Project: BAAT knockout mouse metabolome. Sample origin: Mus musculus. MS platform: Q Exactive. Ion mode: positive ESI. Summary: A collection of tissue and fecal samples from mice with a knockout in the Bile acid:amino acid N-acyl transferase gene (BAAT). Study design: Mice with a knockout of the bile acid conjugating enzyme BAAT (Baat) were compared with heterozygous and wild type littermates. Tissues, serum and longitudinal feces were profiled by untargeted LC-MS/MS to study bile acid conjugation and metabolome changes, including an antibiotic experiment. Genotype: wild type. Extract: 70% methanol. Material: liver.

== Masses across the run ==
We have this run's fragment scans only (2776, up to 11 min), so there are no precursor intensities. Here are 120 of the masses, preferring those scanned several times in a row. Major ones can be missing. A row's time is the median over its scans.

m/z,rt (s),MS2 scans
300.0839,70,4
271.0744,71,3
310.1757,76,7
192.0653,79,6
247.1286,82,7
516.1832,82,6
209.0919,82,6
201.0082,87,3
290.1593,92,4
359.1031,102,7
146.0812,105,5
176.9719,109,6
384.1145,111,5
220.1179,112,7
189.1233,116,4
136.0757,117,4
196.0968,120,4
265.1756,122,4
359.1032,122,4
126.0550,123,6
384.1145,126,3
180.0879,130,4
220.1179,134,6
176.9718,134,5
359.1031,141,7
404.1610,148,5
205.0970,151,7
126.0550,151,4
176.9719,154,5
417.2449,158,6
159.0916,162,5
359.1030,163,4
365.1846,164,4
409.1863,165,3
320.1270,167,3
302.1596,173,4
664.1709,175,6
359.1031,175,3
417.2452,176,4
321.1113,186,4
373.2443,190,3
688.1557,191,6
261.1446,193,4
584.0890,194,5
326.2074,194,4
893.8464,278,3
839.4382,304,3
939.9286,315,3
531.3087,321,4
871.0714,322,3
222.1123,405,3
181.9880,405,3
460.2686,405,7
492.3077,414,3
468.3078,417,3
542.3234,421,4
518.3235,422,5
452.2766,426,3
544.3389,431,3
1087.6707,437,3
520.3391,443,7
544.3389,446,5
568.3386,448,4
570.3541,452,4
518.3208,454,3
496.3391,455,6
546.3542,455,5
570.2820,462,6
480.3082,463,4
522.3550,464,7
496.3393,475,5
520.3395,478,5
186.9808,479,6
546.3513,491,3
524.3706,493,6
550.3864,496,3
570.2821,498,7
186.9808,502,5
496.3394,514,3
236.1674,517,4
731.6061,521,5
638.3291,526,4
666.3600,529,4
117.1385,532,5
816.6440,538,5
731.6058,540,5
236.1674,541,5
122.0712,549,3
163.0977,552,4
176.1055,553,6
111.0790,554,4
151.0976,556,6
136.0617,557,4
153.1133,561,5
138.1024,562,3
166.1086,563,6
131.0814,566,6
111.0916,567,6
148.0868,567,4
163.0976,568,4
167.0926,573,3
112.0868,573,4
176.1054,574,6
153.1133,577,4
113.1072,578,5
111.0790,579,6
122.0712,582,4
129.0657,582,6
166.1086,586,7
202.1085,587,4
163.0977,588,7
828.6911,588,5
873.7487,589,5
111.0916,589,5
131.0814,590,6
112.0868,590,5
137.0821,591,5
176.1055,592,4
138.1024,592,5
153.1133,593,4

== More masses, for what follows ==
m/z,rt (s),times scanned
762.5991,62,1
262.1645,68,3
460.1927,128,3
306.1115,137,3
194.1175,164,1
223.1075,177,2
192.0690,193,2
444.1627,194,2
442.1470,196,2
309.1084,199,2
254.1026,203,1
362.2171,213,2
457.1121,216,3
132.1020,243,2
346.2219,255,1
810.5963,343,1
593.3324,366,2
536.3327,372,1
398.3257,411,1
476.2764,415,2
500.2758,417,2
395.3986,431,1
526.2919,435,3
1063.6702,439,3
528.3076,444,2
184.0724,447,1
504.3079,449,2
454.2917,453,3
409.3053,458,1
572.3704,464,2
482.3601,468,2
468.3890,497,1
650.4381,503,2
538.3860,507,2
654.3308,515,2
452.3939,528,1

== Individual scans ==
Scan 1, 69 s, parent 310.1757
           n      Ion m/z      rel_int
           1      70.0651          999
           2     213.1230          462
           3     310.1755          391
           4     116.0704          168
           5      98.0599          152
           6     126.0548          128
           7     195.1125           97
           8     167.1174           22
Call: Likely Pro-Pro-Pro, O=C(O)C1CCCN1C(=O)C1CCCN1C(=O)C1CCCN1 or a close isomer (C15H23N3O4, [M+H]+). Likely class: Polypeptides.
Annotated peaks:
- m/z 70.0651 C4H8N+
- m/z 98.0599 C5H8NO+
- m/z 116.0704 C5H10NO2+
- m/z 126.0548 C6H8NO2+
- m/z 195.1125 C10H15N2O2+
- m/z 213.1230 C10H17N2O3+ loss of C5H7NO
- m/z 310.1755 C15H24N3O4+ precursor

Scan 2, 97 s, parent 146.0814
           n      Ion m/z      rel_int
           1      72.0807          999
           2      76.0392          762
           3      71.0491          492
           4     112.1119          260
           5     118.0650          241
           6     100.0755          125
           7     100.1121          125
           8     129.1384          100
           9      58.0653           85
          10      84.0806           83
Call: Tentatively N-Isobutyrylglycine, CC(C)C(=O)NCC(=O)O (C6H11NO3, [M+H]+). Likely class: Carboxylic acids and derivatives.
Ranked candidates for C6H11NO3 [M+H]+:
- N-Isobutyrylglycine, CC(C)C(=O)NCC(=O)O, p=66%
- N-butyrylglycine, CCCC(=O)NCC(=O)O, p=7%
- other, p=27%
Annotated peaks:
- m/z 58.0653 C3H8N+ loss of C3H4O3
- m/z 71.0491 C4H7O+ loss of C2H5NO2
- m/z 72.0807 C4H10N+ loss of C2H2O3
- m/z 76.0392 C2H6NO2+ loss of C4H6O
- m/z 84.0806 C5H10N+ loss of CH2O3
- m/z 100.0755 C5H10NO+ loss of CH2O2

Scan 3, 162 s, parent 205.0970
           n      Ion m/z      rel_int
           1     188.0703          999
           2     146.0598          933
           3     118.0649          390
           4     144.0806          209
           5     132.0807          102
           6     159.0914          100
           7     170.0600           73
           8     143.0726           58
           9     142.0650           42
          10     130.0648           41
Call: [M+H]+ of Tryptophan (C11H12N2O2); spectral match. NC(Cc1c[nH]c2ccccc12)C(=O)O. (Organoheterocyclic compounds > Indoles and derivatives).
Annotated peaks:
- m/z 118.0649 C8H8N+ from *c1c[nH]c2ccccc12
- m/z 130.0648 C9H8N+ indolylmethyl (quinolinium)
- m/z 132.0807 C9H10N+ from *Cc1c[nH]c2ccccc12
- m/z 142.0650 C10H8N+ loss of CH5NO2
- m/z 144.0806 C10H10N+ loss of CH3NO2
- m/z 146.0598 C9H8NO+ loss of C2H5NO
- m/z 159.0914 C10H11N2+ tryptophan immonium
- m/z 170.0600 C11H8NO+ loss of H2O + NH3
- m/z 188.0703 C11H10NO2+ loss of NH3

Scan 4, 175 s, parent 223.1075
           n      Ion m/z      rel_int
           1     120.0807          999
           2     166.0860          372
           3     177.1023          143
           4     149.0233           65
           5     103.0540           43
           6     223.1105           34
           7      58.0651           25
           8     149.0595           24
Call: C11H14N2O3, seen as [M+H]+. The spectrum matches Glycyl-L-phenylalanine, NCC(=O)NC(Cc1ccccc1)C(=O)O (MSI level 2). Belongs to Carboxylic acids and derivatives.
Annotated peaks:
- m/z 58.0651 C3H8N+
- m/z 103.0540 C8H7+
- m/z 149.0595 C9H9O2+ from *C(Cc1ccccc1)C(=O)O
- m/z 166.0860 C9H12NO2+ from *NC(Cc1ccccc1)C(=O)O
- m/z 177.1023 C10H13N2O+ loss of CH2O2

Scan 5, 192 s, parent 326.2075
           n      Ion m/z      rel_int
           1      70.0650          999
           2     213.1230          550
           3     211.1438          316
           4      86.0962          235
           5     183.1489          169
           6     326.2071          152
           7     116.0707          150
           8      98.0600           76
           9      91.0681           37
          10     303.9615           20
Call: Tentatively Ile-Pro-Pro, CCC(C)C(N)C(=O)N1CCCC1C(=O)N1CCCC1C(=O)O or a related isomer (C16H27N3O4, [M+H]+). Likely class: Polypeptides.
Annotated peaks:
- m/z 70.0650 C4H8N+
- m/z 86.0962 C5H12N+
- m/z 98.0600 C5H8NO+
- m/z 116.0707 C5H10NO2+
- m/z 183.1489 C10H19N2O+
- m/z 211.1438 C11H19N2O2+
- m/z 213.1230 C10H17N2O3+
- m/z 326.2071 C16H28N3O4+ precursor

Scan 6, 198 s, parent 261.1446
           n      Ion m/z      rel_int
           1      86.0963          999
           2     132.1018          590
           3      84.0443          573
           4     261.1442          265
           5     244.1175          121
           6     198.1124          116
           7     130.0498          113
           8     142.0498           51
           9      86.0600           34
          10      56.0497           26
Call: [M+H]+, C11H20N2O5, CC(C)CC(NC(=O)CCC(N)C(=O)O)C(=O)O, gamma-Glutamylleucine [level 2] Isomers are not excluded. Compound class: Carboxylic acids and derivatives.
Annotated peaks:
- m/z 56.0497 C3H6N+
- m/z 84.0443 C4H6NO+
- m/z 86.0600 C4H8NO+
- m/z 86.0963 C5H12N+
- m/z 130.0498 C5H8NO3+
- m/z 132.1018 C6H14NO2+
- m/z 142.0498 C6H8NO3+
- m/z 198.1124 C10H16NO3+ loss of CH5NO2
- m/z 244.1175 C11H18NO5+ loss of NH3
- m/z 261.1442 C11H21N2O5+ precursor

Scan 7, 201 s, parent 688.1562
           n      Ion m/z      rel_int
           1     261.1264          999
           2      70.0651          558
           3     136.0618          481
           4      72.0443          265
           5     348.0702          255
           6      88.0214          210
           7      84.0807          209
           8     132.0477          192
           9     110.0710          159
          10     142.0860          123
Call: [M+H]+ of C21H35N7O13P2S: 3'-Dephosphocoenzyme A, CC(C)(COP(=O)(O)OP(=O)(O)OCC1OC(n2cnc3c(N)ncnc32)C(O)C1O)C(O)C(=O)NCCC(=O)NCCS. Likely class: Purine nucleotides.
Ranked candidates for C21H35N7O13P2S [M+H]+:
- 3'-Dephosphocoenzyme A, CC(C)(COP(=O)(O)OP(=O)(O)OCC1OC(n2cnc3c(N)ncnc32)C(O)C1O)C(O)C(=O)NCCC(=O)NCCS, p=99%
- other, p=1%
Annotated peaks:
- m/z 70.0651 C4H8N+
- m/z 72.0443 C3H6NO+
- m/z 84.0807 C5H10N+
- m/z 88.0214 C3H6NS+
- m/z 110.0710 C5H8N3+
- m/z 132.0477 C5H10NOS+ from *CCC(=O)NCCS
- m/z 136.0618 C5H6N5+ protonated adenine

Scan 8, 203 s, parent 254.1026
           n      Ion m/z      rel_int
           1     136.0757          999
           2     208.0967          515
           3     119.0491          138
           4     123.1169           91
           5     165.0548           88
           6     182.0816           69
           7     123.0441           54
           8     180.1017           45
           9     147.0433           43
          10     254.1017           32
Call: Likely N-Lactoyl-tyrosine (N-Lac-Tyr), CC(O)C(=O)NC(Cc1ccc(O)cc1)C(=O)O (C12H15NO5, [M+H]+). Likely class: Carboxylic acids and derivatives.
Ranked candidates for C12H15NO5 [M+H]+:
- N-Lactoyl-tyrosine (N-Lac-Tyr), CC(O)C(=O)NC(Cc1ccc(O)cc1)C(=O)O, p=88%
- other, p=12%
Annotated peaks:
- m/z 119.0491 C8H7O+
- m/z 123.0441 C7H7O2+
- m/z 123.1169 C9H15+
- m/z 147.0433 C9H7O2+
- m/z 165.0548 C9H9O3+ from *C(Cc1ccc(O)cc1)C(=O)O
- m/z 180.1017 C10H14NO2+ loss of C2H2O3
- m/z 182.0816 C9H12NO3+ from *NC(Cc1ccc(O)cc1)C(=O)O
- m/z 208.0967 C11H14NO3+ loss of CH2O2
- m/z 254.1017 C12H16NO5+ precursor

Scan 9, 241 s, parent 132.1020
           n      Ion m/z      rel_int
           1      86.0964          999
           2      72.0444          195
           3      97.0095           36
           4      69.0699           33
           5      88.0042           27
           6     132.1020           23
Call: Tentatively Leucine, CC(C)CC(N)C(=O)O or a related isomer (C6H13NO2, [M+H]+). Likely class: Carboxylic acids and derivatives.
Annotated peaks:
- m/z 72.0444 C3H6NO+ loss of C3H8O
- m/z 86.0964 C5H12N+ loss of CH2O2
- m/z 132.1020 C6H14NO2+ precursor

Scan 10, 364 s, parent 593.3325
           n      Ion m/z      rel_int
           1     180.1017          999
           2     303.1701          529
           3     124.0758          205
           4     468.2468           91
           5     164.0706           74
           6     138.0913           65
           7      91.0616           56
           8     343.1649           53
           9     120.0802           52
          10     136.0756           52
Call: Likely Urobilinogen, CCC1=C(C)C(Cc2[nH]c(Cc3[nH]c(CC4NC(=O)C(C)=C4CC)c(C)c3CCC(=O)O)c(CCC(=O)O)c2C)NC1=O (C33H44N4O6, [M+H]+). Likely class: Tetrapyrroles and derivatives.
Ranked candidates for C33H44N4O6 [M+H]+:
- Urobilinogen, CCC1=C(C)C(Cc2[nH]c(Cc3[nH]c(CC4NC(=O)C(C)=C4CC)c(C)c3CCC(=O)O)c(CCC(=O)O)c2C)NC1=O, p=71%
- CCC1=C(C)C(Cc2[nH]c(Cc3[nH]c(CC4NC(=O)C(CC)=C4C)c(C)c3CCC(=O)O)c(CCC(=O)O)c2C)NC1=O, p=6%
- other, p=23%
Annotated peaks:
- m/z 124.0758 C7H10NO+
- m/z 138.0913 C8H12NO+
- m/z 164.0706 C9H10NO2+
- m/z 180.1017 C10H14NO2+
- m/z 303.1701 C17H23N2O3+
- m/z 343.1649 C19H23N2O4+
- m/z 468.2468 C26H34N3O5+

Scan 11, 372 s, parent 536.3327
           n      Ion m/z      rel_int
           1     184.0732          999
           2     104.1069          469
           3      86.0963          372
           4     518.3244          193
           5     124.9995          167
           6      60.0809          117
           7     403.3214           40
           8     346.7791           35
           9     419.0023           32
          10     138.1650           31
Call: Tentatively the lipid LPC 18:2;O (C26H50NO8P, [M+H]+).
Annotated peaks:
- m/z 60.0809 C3H10N+
- m/z 86.0963 C5H12N+
- m/z 104.1069 C5H14NO+
- m/z 124.9995 C2H6O4P+
- m/z 184.0732 C5H15NO4P+
- m/z 518.3244 C26H49NO7P+ loss of H2O

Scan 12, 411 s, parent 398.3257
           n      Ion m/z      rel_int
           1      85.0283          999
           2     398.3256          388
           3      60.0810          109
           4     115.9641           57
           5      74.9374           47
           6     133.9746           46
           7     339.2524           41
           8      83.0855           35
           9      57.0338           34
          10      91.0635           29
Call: acylcarnitine; CAR 16:1; C23H43NO4; [M+H]+.
Annotated peaks:
- m/z 60.0810 C3H10N+
- m/z 85.0283 C4H5O2+
- m/z 339.2524 C20H35O4+ loss of C3H9N
- m/z 398.3256 C23H44NO4+ precursor

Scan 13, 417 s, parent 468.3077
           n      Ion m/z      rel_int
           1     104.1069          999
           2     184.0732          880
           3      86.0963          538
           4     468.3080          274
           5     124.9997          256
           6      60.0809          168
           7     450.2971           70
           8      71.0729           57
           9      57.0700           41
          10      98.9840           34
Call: Fragments are those of a lysophosphatidylcholine. Mass fits LPC 14:0, C22H46NO7P, as [M+H]+.
Annotated peaks:
- m/z 57.0700 C4H9+
- m/z 60.0809 C3H10N+
- m/z 86.0963 C5H12N+
- m/z 104.1069 C5H14NO+
- m/z 124.9997 C2H6O4P+
- m/z 184.0732 C5H15NO4P+
- m/z 450.2971 C22H45NO6P+ loss of H2O
- m/z 468.3080 C22H47NO7P+ precursor

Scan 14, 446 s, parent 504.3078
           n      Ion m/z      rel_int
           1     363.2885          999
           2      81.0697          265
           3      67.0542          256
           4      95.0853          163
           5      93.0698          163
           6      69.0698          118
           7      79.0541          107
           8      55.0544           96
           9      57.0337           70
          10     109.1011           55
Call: LPE 20:3, C25H46NO7P, [M+H]+; lysophosphatidylethanolamine by its class-specific fragments. The chain is known only by its carbons and double bonds.
Annotated peaks:
- m/z 55.0544 C4H7+
- m/z 57.0337 C3H5O+
- m/z 67.0542 C5H7+
- m/z 69.0698 C5H9+
- m/z 79.0541 C6H7+
- m/z 81.0697 C6H9+
- m/z 93.0698 C7H9+
- m/z 95.0853 C7H11+
- m/z 109.1011 C8H13+
- m/z 363.2885 C23H39O3+

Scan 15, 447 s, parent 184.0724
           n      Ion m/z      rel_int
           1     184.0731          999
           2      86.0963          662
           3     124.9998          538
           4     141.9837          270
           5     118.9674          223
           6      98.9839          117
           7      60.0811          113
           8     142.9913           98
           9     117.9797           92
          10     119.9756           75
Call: [M]+ of C5H15NO4P: Phosphocholine, C[N+](C)(C)CCOP(=O)([O-])O.
Ranked candidates for C5H14NO4P [M]+:
- Phosphocholine, C[N+](C)(C)CCOP(=O)([O-])O, p=93%
- other, p=7%
Annotated peaks:
- m/z 60.0811 C3H10N+ protonated trimethylamine
- m/z 86.0963 C5H12N+ loss of H3PO4
- m/z 98.9839 H4O4P+ loss of C5H11N
- m/z 124.9998 C2H6O4P+ loss of C3H9N
- m/z 184.0731 C5H15NO4P+ precursor

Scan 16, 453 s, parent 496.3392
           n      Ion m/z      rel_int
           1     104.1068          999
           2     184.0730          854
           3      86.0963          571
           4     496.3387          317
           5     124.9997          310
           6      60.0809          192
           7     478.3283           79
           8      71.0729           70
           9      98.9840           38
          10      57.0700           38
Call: Lipid: LPC 16:0 (C24H50NO7P, [M+H]+).
Annotated peaks:
- m/z 60.0809 C3H10N+
- m/z 86.0963 C5H12N+
- m/z 104.1068 C5H14NO+
- m/z 124.9997 C2H6O4P+
- m/z 184.0730 C5H15NO4P+
- m/z 478.3283 C24H49NO6P+ loss of H2O
- m/z 496.3387 C24H51NO7P+ precursor

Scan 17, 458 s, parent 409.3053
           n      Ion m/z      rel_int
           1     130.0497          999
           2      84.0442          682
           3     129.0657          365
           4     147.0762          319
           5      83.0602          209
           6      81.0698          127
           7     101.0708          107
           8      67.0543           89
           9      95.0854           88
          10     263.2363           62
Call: Tentatively the lipid FA 18:2 amide of glutamine (C23H40N2O4, [M+H]+).
Annotated peaks:
- m/z 67.0543 C5H7+
- m/z 81.0698 C6H9+
- m/z 83.0602 C4H7N2+
- m/z 84.0442 C4H6NO+
- m/z 95.0854 C7H11+
- m/z 101.0708 C4H9N2O+
- m/z 129.0657 C5H9N2O2+
- m/z 130.0497 C5H8NO3+
- m/z 147.0762 C5H11N2O3+
- m/z 263.2363 C18H31O+

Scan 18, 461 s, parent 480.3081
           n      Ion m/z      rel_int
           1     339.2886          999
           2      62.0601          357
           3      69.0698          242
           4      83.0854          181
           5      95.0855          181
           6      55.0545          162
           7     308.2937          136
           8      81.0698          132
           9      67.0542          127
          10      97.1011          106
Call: lysophosphatidylethanolamine; LPE 18:1; C23H46NO7P; [M+H]+.
Annotated peaks:
- m/z 55.0545 C4H7+
- m/z 62.0601 C2H8NO+
- m/z 67.0542 C5H7+
- m/z 69.0698 C5H9+
- m/z 81.0698 C6H9+
- m/z 83.0854 C6H11+
- m/z 95.0855 C7H11+
- m/z 97.1011 C7H13+
- m/z 308.2937 C20H38NO+
- m/z 339.2886 C21H39O3+

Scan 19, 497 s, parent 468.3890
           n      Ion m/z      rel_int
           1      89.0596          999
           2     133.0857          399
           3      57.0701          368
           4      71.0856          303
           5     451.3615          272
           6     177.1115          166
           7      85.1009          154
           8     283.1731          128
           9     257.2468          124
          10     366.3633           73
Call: Tentatively Hexaethylene glycol monododecyl ether, CCCCCCCCCCCCOCCOCCOCCOCCOCCOCCO or a related isomer (C24H50O7, [M+NH4]+). Likely class: Organooxygen compounds.
Annotated peaks:
- m/z 57.0701 C4H9+
- m/z 71.0856 C5H11+
- m/z 85.1009 C6H13+
- m/z 257.2468 C16H33O2+
- m/z 451.3615 C24H51O7+ loss of NH3

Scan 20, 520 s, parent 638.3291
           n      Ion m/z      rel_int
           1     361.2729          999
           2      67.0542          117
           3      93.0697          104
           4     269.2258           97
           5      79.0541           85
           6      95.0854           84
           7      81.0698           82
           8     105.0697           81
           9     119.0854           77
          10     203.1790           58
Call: Likely the lipid LPI 20:4 (C29H49O12P, [M+NH4]+).
Annotated peaks:
- m/z 67.0542 C5H7+
- m/z 79.0541 C6H7+
- m/z 81.0698 C6H9+
- m/z 93.0697 C7H9+
- m/z 95.0854 C7H11+
- m/z 105.0697 C8H9+
- m/z 119.0854 C9H11+
- m/z 203.1790 C15H23+
- m/z 269.2258 C20H29+
- m/z 361.2729 C23H37O3+

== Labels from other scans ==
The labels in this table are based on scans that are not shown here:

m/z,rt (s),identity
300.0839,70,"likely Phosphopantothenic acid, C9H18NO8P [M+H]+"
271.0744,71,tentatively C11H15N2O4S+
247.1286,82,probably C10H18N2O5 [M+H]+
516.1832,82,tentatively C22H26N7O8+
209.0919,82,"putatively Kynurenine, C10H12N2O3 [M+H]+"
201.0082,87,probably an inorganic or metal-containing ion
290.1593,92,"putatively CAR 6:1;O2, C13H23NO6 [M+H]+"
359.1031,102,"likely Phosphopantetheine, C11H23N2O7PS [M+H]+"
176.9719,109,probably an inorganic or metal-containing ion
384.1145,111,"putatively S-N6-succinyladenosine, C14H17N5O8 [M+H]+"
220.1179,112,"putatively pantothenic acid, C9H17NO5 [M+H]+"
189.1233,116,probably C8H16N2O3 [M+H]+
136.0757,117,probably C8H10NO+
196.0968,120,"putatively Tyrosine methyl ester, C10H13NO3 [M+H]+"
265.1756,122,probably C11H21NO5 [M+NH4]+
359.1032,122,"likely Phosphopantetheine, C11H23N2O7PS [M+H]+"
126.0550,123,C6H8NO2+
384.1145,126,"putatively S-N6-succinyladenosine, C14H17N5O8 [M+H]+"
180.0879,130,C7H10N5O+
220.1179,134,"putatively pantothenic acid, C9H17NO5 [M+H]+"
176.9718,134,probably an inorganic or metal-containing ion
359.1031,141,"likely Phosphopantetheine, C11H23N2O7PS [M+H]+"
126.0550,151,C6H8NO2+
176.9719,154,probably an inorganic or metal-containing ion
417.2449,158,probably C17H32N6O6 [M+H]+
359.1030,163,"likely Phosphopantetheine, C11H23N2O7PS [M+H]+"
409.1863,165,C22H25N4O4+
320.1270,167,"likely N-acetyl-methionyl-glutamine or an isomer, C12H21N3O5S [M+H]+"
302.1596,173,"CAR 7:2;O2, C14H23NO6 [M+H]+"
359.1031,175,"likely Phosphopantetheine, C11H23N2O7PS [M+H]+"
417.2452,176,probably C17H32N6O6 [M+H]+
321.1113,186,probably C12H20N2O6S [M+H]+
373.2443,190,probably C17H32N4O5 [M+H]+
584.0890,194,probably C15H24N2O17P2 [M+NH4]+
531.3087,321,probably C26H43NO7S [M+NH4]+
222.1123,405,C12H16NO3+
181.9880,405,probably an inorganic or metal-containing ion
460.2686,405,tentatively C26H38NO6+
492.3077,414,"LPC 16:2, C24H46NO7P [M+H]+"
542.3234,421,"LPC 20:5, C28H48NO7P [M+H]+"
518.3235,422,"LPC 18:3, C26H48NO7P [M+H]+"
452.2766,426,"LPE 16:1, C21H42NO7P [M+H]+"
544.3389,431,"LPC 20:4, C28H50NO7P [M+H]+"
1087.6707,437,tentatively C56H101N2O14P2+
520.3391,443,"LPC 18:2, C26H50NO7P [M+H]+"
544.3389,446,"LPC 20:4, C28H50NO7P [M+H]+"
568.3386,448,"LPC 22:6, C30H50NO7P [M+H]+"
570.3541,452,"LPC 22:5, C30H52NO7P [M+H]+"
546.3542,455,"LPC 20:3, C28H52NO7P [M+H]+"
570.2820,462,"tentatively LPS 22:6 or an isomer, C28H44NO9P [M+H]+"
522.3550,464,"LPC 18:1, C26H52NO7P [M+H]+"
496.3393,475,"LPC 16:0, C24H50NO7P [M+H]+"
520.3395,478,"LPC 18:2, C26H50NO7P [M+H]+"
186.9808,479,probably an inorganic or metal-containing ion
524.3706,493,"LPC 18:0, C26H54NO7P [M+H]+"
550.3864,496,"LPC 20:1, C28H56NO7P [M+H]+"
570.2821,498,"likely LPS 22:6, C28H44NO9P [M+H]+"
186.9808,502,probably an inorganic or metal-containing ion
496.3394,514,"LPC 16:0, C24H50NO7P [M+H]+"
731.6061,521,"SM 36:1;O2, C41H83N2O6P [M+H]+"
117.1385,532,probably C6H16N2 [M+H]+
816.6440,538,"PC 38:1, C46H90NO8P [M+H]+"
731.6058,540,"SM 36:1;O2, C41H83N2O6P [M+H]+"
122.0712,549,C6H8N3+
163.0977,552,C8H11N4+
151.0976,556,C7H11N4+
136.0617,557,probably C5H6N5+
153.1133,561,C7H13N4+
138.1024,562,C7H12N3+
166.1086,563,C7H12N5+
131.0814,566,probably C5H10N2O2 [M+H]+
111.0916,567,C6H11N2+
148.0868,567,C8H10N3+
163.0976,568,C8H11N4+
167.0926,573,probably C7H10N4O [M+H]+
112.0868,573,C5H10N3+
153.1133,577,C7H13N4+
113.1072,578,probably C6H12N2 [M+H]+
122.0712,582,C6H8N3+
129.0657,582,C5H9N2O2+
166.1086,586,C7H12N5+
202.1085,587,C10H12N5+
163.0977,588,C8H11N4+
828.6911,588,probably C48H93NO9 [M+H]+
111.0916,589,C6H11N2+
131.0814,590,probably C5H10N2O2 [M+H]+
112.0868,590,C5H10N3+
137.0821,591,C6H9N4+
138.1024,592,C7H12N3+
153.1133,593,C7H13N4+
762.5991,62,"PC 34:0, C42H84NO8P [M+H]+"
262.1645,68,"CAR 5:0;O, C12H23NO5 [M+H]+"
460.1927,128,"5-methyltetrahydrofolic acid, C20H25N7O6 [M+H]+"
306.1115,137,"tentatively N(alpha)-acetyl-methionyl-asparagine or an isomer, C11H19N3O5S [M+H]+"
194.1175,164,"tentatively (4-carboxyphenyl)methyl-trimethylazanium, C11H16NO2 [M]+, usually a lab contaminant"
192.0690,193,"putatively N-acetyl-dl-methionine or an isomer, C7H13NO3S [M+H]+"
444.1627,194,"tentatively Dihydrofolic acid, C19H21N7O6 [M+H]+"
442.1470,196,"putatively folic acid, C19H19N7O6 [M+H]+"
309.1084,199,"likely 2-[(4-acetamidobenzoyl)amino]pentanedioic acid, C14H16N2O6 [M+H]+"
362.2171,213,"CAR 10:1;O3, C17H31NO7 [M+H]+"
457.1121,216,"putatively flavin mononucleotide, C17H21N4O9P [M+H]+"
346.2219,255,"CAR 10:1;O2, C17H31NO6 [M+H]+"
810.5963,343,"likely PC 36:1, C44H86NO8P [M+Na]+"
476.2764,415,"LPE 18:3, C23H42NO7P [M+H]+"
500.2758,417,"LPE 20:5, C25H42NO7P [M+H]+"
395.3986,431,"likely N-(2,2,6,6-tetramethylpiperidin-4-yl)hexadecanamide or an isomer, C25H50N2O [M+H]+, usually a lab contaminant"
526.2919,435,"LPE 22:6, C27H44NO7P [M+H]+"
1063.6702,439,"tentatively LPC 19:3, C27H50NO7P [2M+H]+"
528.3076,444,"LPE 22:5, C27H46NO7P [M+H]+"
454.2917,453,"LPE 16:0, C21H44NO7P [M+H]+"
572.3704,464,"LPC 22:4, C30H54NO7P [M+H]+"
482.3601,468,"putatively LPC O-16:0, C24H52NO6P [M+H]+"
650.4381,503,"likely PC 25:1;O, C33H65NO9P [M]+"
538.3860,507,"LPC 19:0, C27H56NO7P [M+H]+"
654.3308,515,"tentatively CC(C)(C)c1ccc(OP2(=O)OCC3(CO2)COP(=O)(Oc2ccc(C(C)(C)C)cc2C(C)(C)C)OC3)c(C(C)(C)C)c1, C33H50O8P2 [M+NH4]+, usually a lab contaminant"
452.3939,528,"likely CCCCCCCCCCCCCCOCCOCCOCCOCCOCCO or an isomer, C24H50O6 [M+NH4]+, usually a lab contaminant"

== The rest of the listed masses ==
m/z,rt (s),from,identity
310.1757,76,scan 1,"likely Pro-Pro-Pro or an isomer, C15H23N3O4 [M+H]+"
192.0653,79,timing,probably [M+H-NH3]+ of the molecule that gives 209.0919 (putatively Kynurenine)
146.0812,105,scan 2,"tentatively N-Isobutyrylglycine, C6H11NO3 [M+H]+"
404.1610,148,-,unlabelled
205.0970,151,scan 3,"putatively Tryptophan, C11H12N2O2 [M+H]+"
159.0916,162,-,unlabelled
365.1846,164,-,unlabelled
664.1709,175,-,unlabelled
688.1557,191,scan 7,"3'-Dephosphocoenzyme A, C21H35N7O13P2S [M+H]+"
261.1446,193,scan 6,"putatively gamma-Glutamylleucine or an isomer, C11H20N2O5 [M+H]+"
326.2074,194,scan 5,"tentatively Ile-Pro-Pro or an isomer, C16H27N3O4 [M+H]+"
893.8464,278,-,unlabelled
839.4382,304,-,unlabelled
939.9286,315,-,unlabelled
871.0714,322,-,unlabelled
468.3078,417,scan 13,"LPC 14:0, C22H46NO7P [M+H]+"
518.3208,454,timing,probably [M+Na]+ of the molecule that gives 496.3391 (LPC 16:0)
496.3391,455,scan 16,"LPC 16:0, C24H50NO7P [M+H]+"
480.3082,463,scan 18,"LPE 18:1, C23H46NO7P [M+H]+"
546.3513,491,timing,probably [M+Na]+ of the molecule that gives 524.3706 (LPC 18:0)
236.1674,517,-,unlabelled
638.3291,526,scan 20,"likely LPI 20:4, C29H49O12P [M+NH4]+"
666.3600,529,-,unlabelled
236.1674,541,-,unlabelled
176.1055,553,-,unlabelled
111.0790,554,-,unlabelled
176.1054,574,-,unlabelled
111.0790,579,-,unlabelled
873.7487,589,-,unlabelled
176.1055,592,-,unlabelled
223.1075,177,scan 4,"putatively Glycyl-L-phenylalanine, C11H14N2O3 [M+H]+"
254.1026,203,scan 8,"likely N-Lactoyl-tyrosine (N-Lac-Tyr), C12H15NO5 [M+H]+"
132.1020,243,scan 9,"tentatively Leucine or an isomer, C6H13NO2 [M+H]+"
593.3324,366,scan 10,"likely Urobilinogen, C33H44N4O6 [M+H]+"
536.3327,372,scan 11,"tentatively LPC 18:2;O, C26H50NO8P [M+H]+"
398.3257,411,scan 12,"CAR 16:1, C23H43NO4 [M+H]+"
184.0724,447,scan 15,"Phosphocholine, C5H15NO4P [M]+"
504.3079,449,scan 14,"LPE 20:3, C25H46NO7P [M+H]+"
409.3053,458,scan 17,"tentatively FA 18:2 amide of glutamine, C23H40N2O4 [M+H]+"
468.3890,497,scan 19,"tentatively Hexaethylene glycol monododecyl ether or an isomer, C24H50O7 [M+NH4]+, usually a lab contaminant"

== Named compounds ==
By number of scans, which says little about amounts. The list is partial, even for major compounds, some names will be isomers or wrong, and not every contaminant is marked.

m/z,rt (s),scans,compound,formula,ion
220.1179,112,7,putatively pantothenic acid,C9H17NO5,[M+H]+
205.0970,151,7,putatively Tryptophan,C11H12N2O2,[M+H]+
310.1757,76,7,likely Pro-Pro-Pro or an isomer,C15H23N3O4,[M+H]+
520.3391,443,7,LPC 18:2,C26H50NO7P,[M+H]+
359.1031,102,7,likely Phosphopantetheine,C11H23N2O7PS,[M+H]+
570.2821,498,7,likely LPS 22:6,C28H44NO9P,[M+H]+
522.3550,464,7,LPC 18:1,C26H52NO7P,[M+H]+
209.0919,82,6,putatively Kynurenine,C10H12N2O3,[M+H]+
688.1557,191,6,3'-Dephosphocoenzyme A,C21H35N7O13P2S,[M+H]+
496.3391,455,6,LPC 16:0,C24H50NO7P,[M+H]+
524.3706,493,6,LPC 18:0,C26H54NO7P,[M+H]+
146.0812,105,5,tentatively N-Isobutyrylglycine,C6H11NO3,[M+H]+
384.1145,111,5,putatively S-N6-succinyladenosine,C14H17N5O8,[M+H]+
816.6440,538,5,PC 38:1,C46H90NO8P,[M+H]+
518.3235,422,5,LPC 18:3,C26H48NO7P,[M+H]+
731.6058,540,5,SM 36:1;O2,C41H83N2O6P,[M+H]+
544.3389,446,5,LPC 20:4,C28H50NO7P,[M+H]+
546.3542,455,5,LPC 20:3,C28H52NO7P,[M+H]+
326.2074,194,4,tentatively Ile-Pro-Pro or an isomer,C16H27N3O4,[M+H]+
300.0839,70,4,likely Phosphopantothenic acid,C9H18NO8P,[M+H]+
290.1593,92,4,putatively CAR 6:1;O2,C13H23NO6,[M+H]+
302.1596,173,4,CAR 7:2;O2,C14H23NO6,[M+H]+
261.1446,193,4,putatively gamma-Glutamylleucine or an isomer,C11H20N2O5,[M+H]+
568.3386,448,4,LPC 22:6,C30H50NO7P,[M+H]+
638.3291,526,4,likely LPI 20:4,C29H49O12P,[M+NH4]+
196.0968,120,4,putatively Tyrosine methyl ester,C10H13NO3,[M+H]+
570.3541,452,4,LPC 22:5,C30H52NO7P,[M+H]+
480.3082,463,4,LPE 18:1,C23H46NO7P,[M+H]+
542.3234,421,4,LPC 20:5,C28H48NO7P,[M+H]+
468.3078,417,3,LPC 14:0,C22H46NO7P,[M+H]+
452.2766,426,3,LPE 16:1,C21H42NO7P,[M+H]+
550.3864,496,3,LPC 20:1,C28H56NO7P,[M+H]+
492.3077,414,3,LPC 16:2,C24H46NO7P,[M+H]+
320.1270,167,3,likely N-acetyl-methionyl-glutamine or an isomer,C12H21N3O5S,[M+H]+
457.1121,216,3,putatively flavin mononucleotide,C17H21N4O9P,[M+H]+
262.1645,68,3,CAR 5:0;O,C12H23NO5,[M+H]+
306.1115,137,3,tentatively N(alpha)-acetyl-methionyl-asparagine or an isomer,C11H19N3O5S,[M+H]+
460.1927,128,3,5-methyltetrahydrofolic acid,C20H25N7O6,[M+H]+
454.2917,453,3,LPE 16:0,C21H44NO7P,[M+H]+
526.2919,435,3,LPE 22:6,C27H44NO7P,[M+H]+
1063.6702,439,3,tentatively LPC 19:3,C27H50NO7P,[2M+H]+
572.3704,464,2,LPC 22:4,C30H54NO7P,[M+H]+
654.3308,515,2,"tentatively CC(C)(C)c1ccc(OP2(=O)OCC3(CO2)COP(=O)(Oc2ccc(C(C)(C)C)cc2C(C)(C)C)OC3)c(C(C)(C)C)c1, usually a lab contaminant",C33H50O8P2,[M+NH4]+
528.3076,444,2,LPE 22:5,C27H46NO7P,[M+H]+
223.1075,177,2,putatively Glycyl-L-phenylalanine,C11H14N2O3,[M+H]+
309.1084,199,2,likely 2-[(4-acetamidobenzoyl)amino]pentanedioic acid,C14H16N2O6,[M+H]+
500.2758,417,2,LPE 20:5,C25H42NO7P,[M+H]+
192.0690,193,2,putatively N-acetyl-dl-methionine or an isomer,C7H13NO3S,[M+H]+
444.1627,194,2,tentatively Dihydrofolic acid,C19H21N7O6,[M+H]+
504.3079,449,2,LPE 20:3,C25H46NO7P,[M+H]+
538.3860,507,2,LPC 19:0,C27H56NO7P,[M+H]+
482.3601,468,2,putatively LPC O-16:0,C24H52NO6P,[M+H]+
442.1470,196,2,putatively folic acid,C19H19N7O6,[M+H]+
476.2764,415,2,LPE 18:3,C23H42NO7P,[M+H]+
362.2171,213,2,CAR 10:1;O3,C17H31NO7,[M+H]+
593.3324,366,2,likely Urobilinogen,C33H44N4O6,[M+H]+
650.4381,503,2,likely PC 25:1;O,C33H65NO9P,[M]+
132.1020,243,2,tentatively Leucine or an isomer,C6H13NO2,[M+H]+
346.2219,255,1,CAR 10:1;O2,C17H31NO6,[M+H]+
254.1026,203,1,likely N-Lactoyl-tyrosine (N-Lac-Tyr),C12H15NO5,[M+H]+
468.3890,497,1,"tentatively Hexaethylene glycol monododecyl ether or an isomer, usually a lab contaminant",C24H50O7,[M+NH4]+
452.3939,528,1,"likely CCCCCCCCCCCCCCOCCOCCOCCOCCOCCO or an isomer, usually a lab contaminant",C24H50O6,[M+NH4]+
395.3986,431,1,"likely N-(2,2,6,6-tetramethylpiperidin-4-yl)hexadecanamide or an isomer, usually a lab contaminant",C25H50N2O,[M+H]+
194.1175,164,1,"tentatively (4-carboxyphenyl)methyl-trimethylazanium, usually a lab contaminant",C11H16NO2,[M]+
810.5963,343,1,likely PC 36:1,C44H86NO8P,[M+Na]+
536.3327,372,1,tentatively LPC 18:2;O,C26H50NO8P,[M+H]+
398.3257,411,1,CAR 16:1,C23H43NO4,[M+H]+
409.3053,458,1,tentatively FA 18:2 amide of glutamine,C23H40N2O4,[M+H]+
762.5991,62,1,PC 34:0,C42H84NO8P,[M+H]+
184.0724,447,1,Phosphocholine,C5H15NO4P,[M]+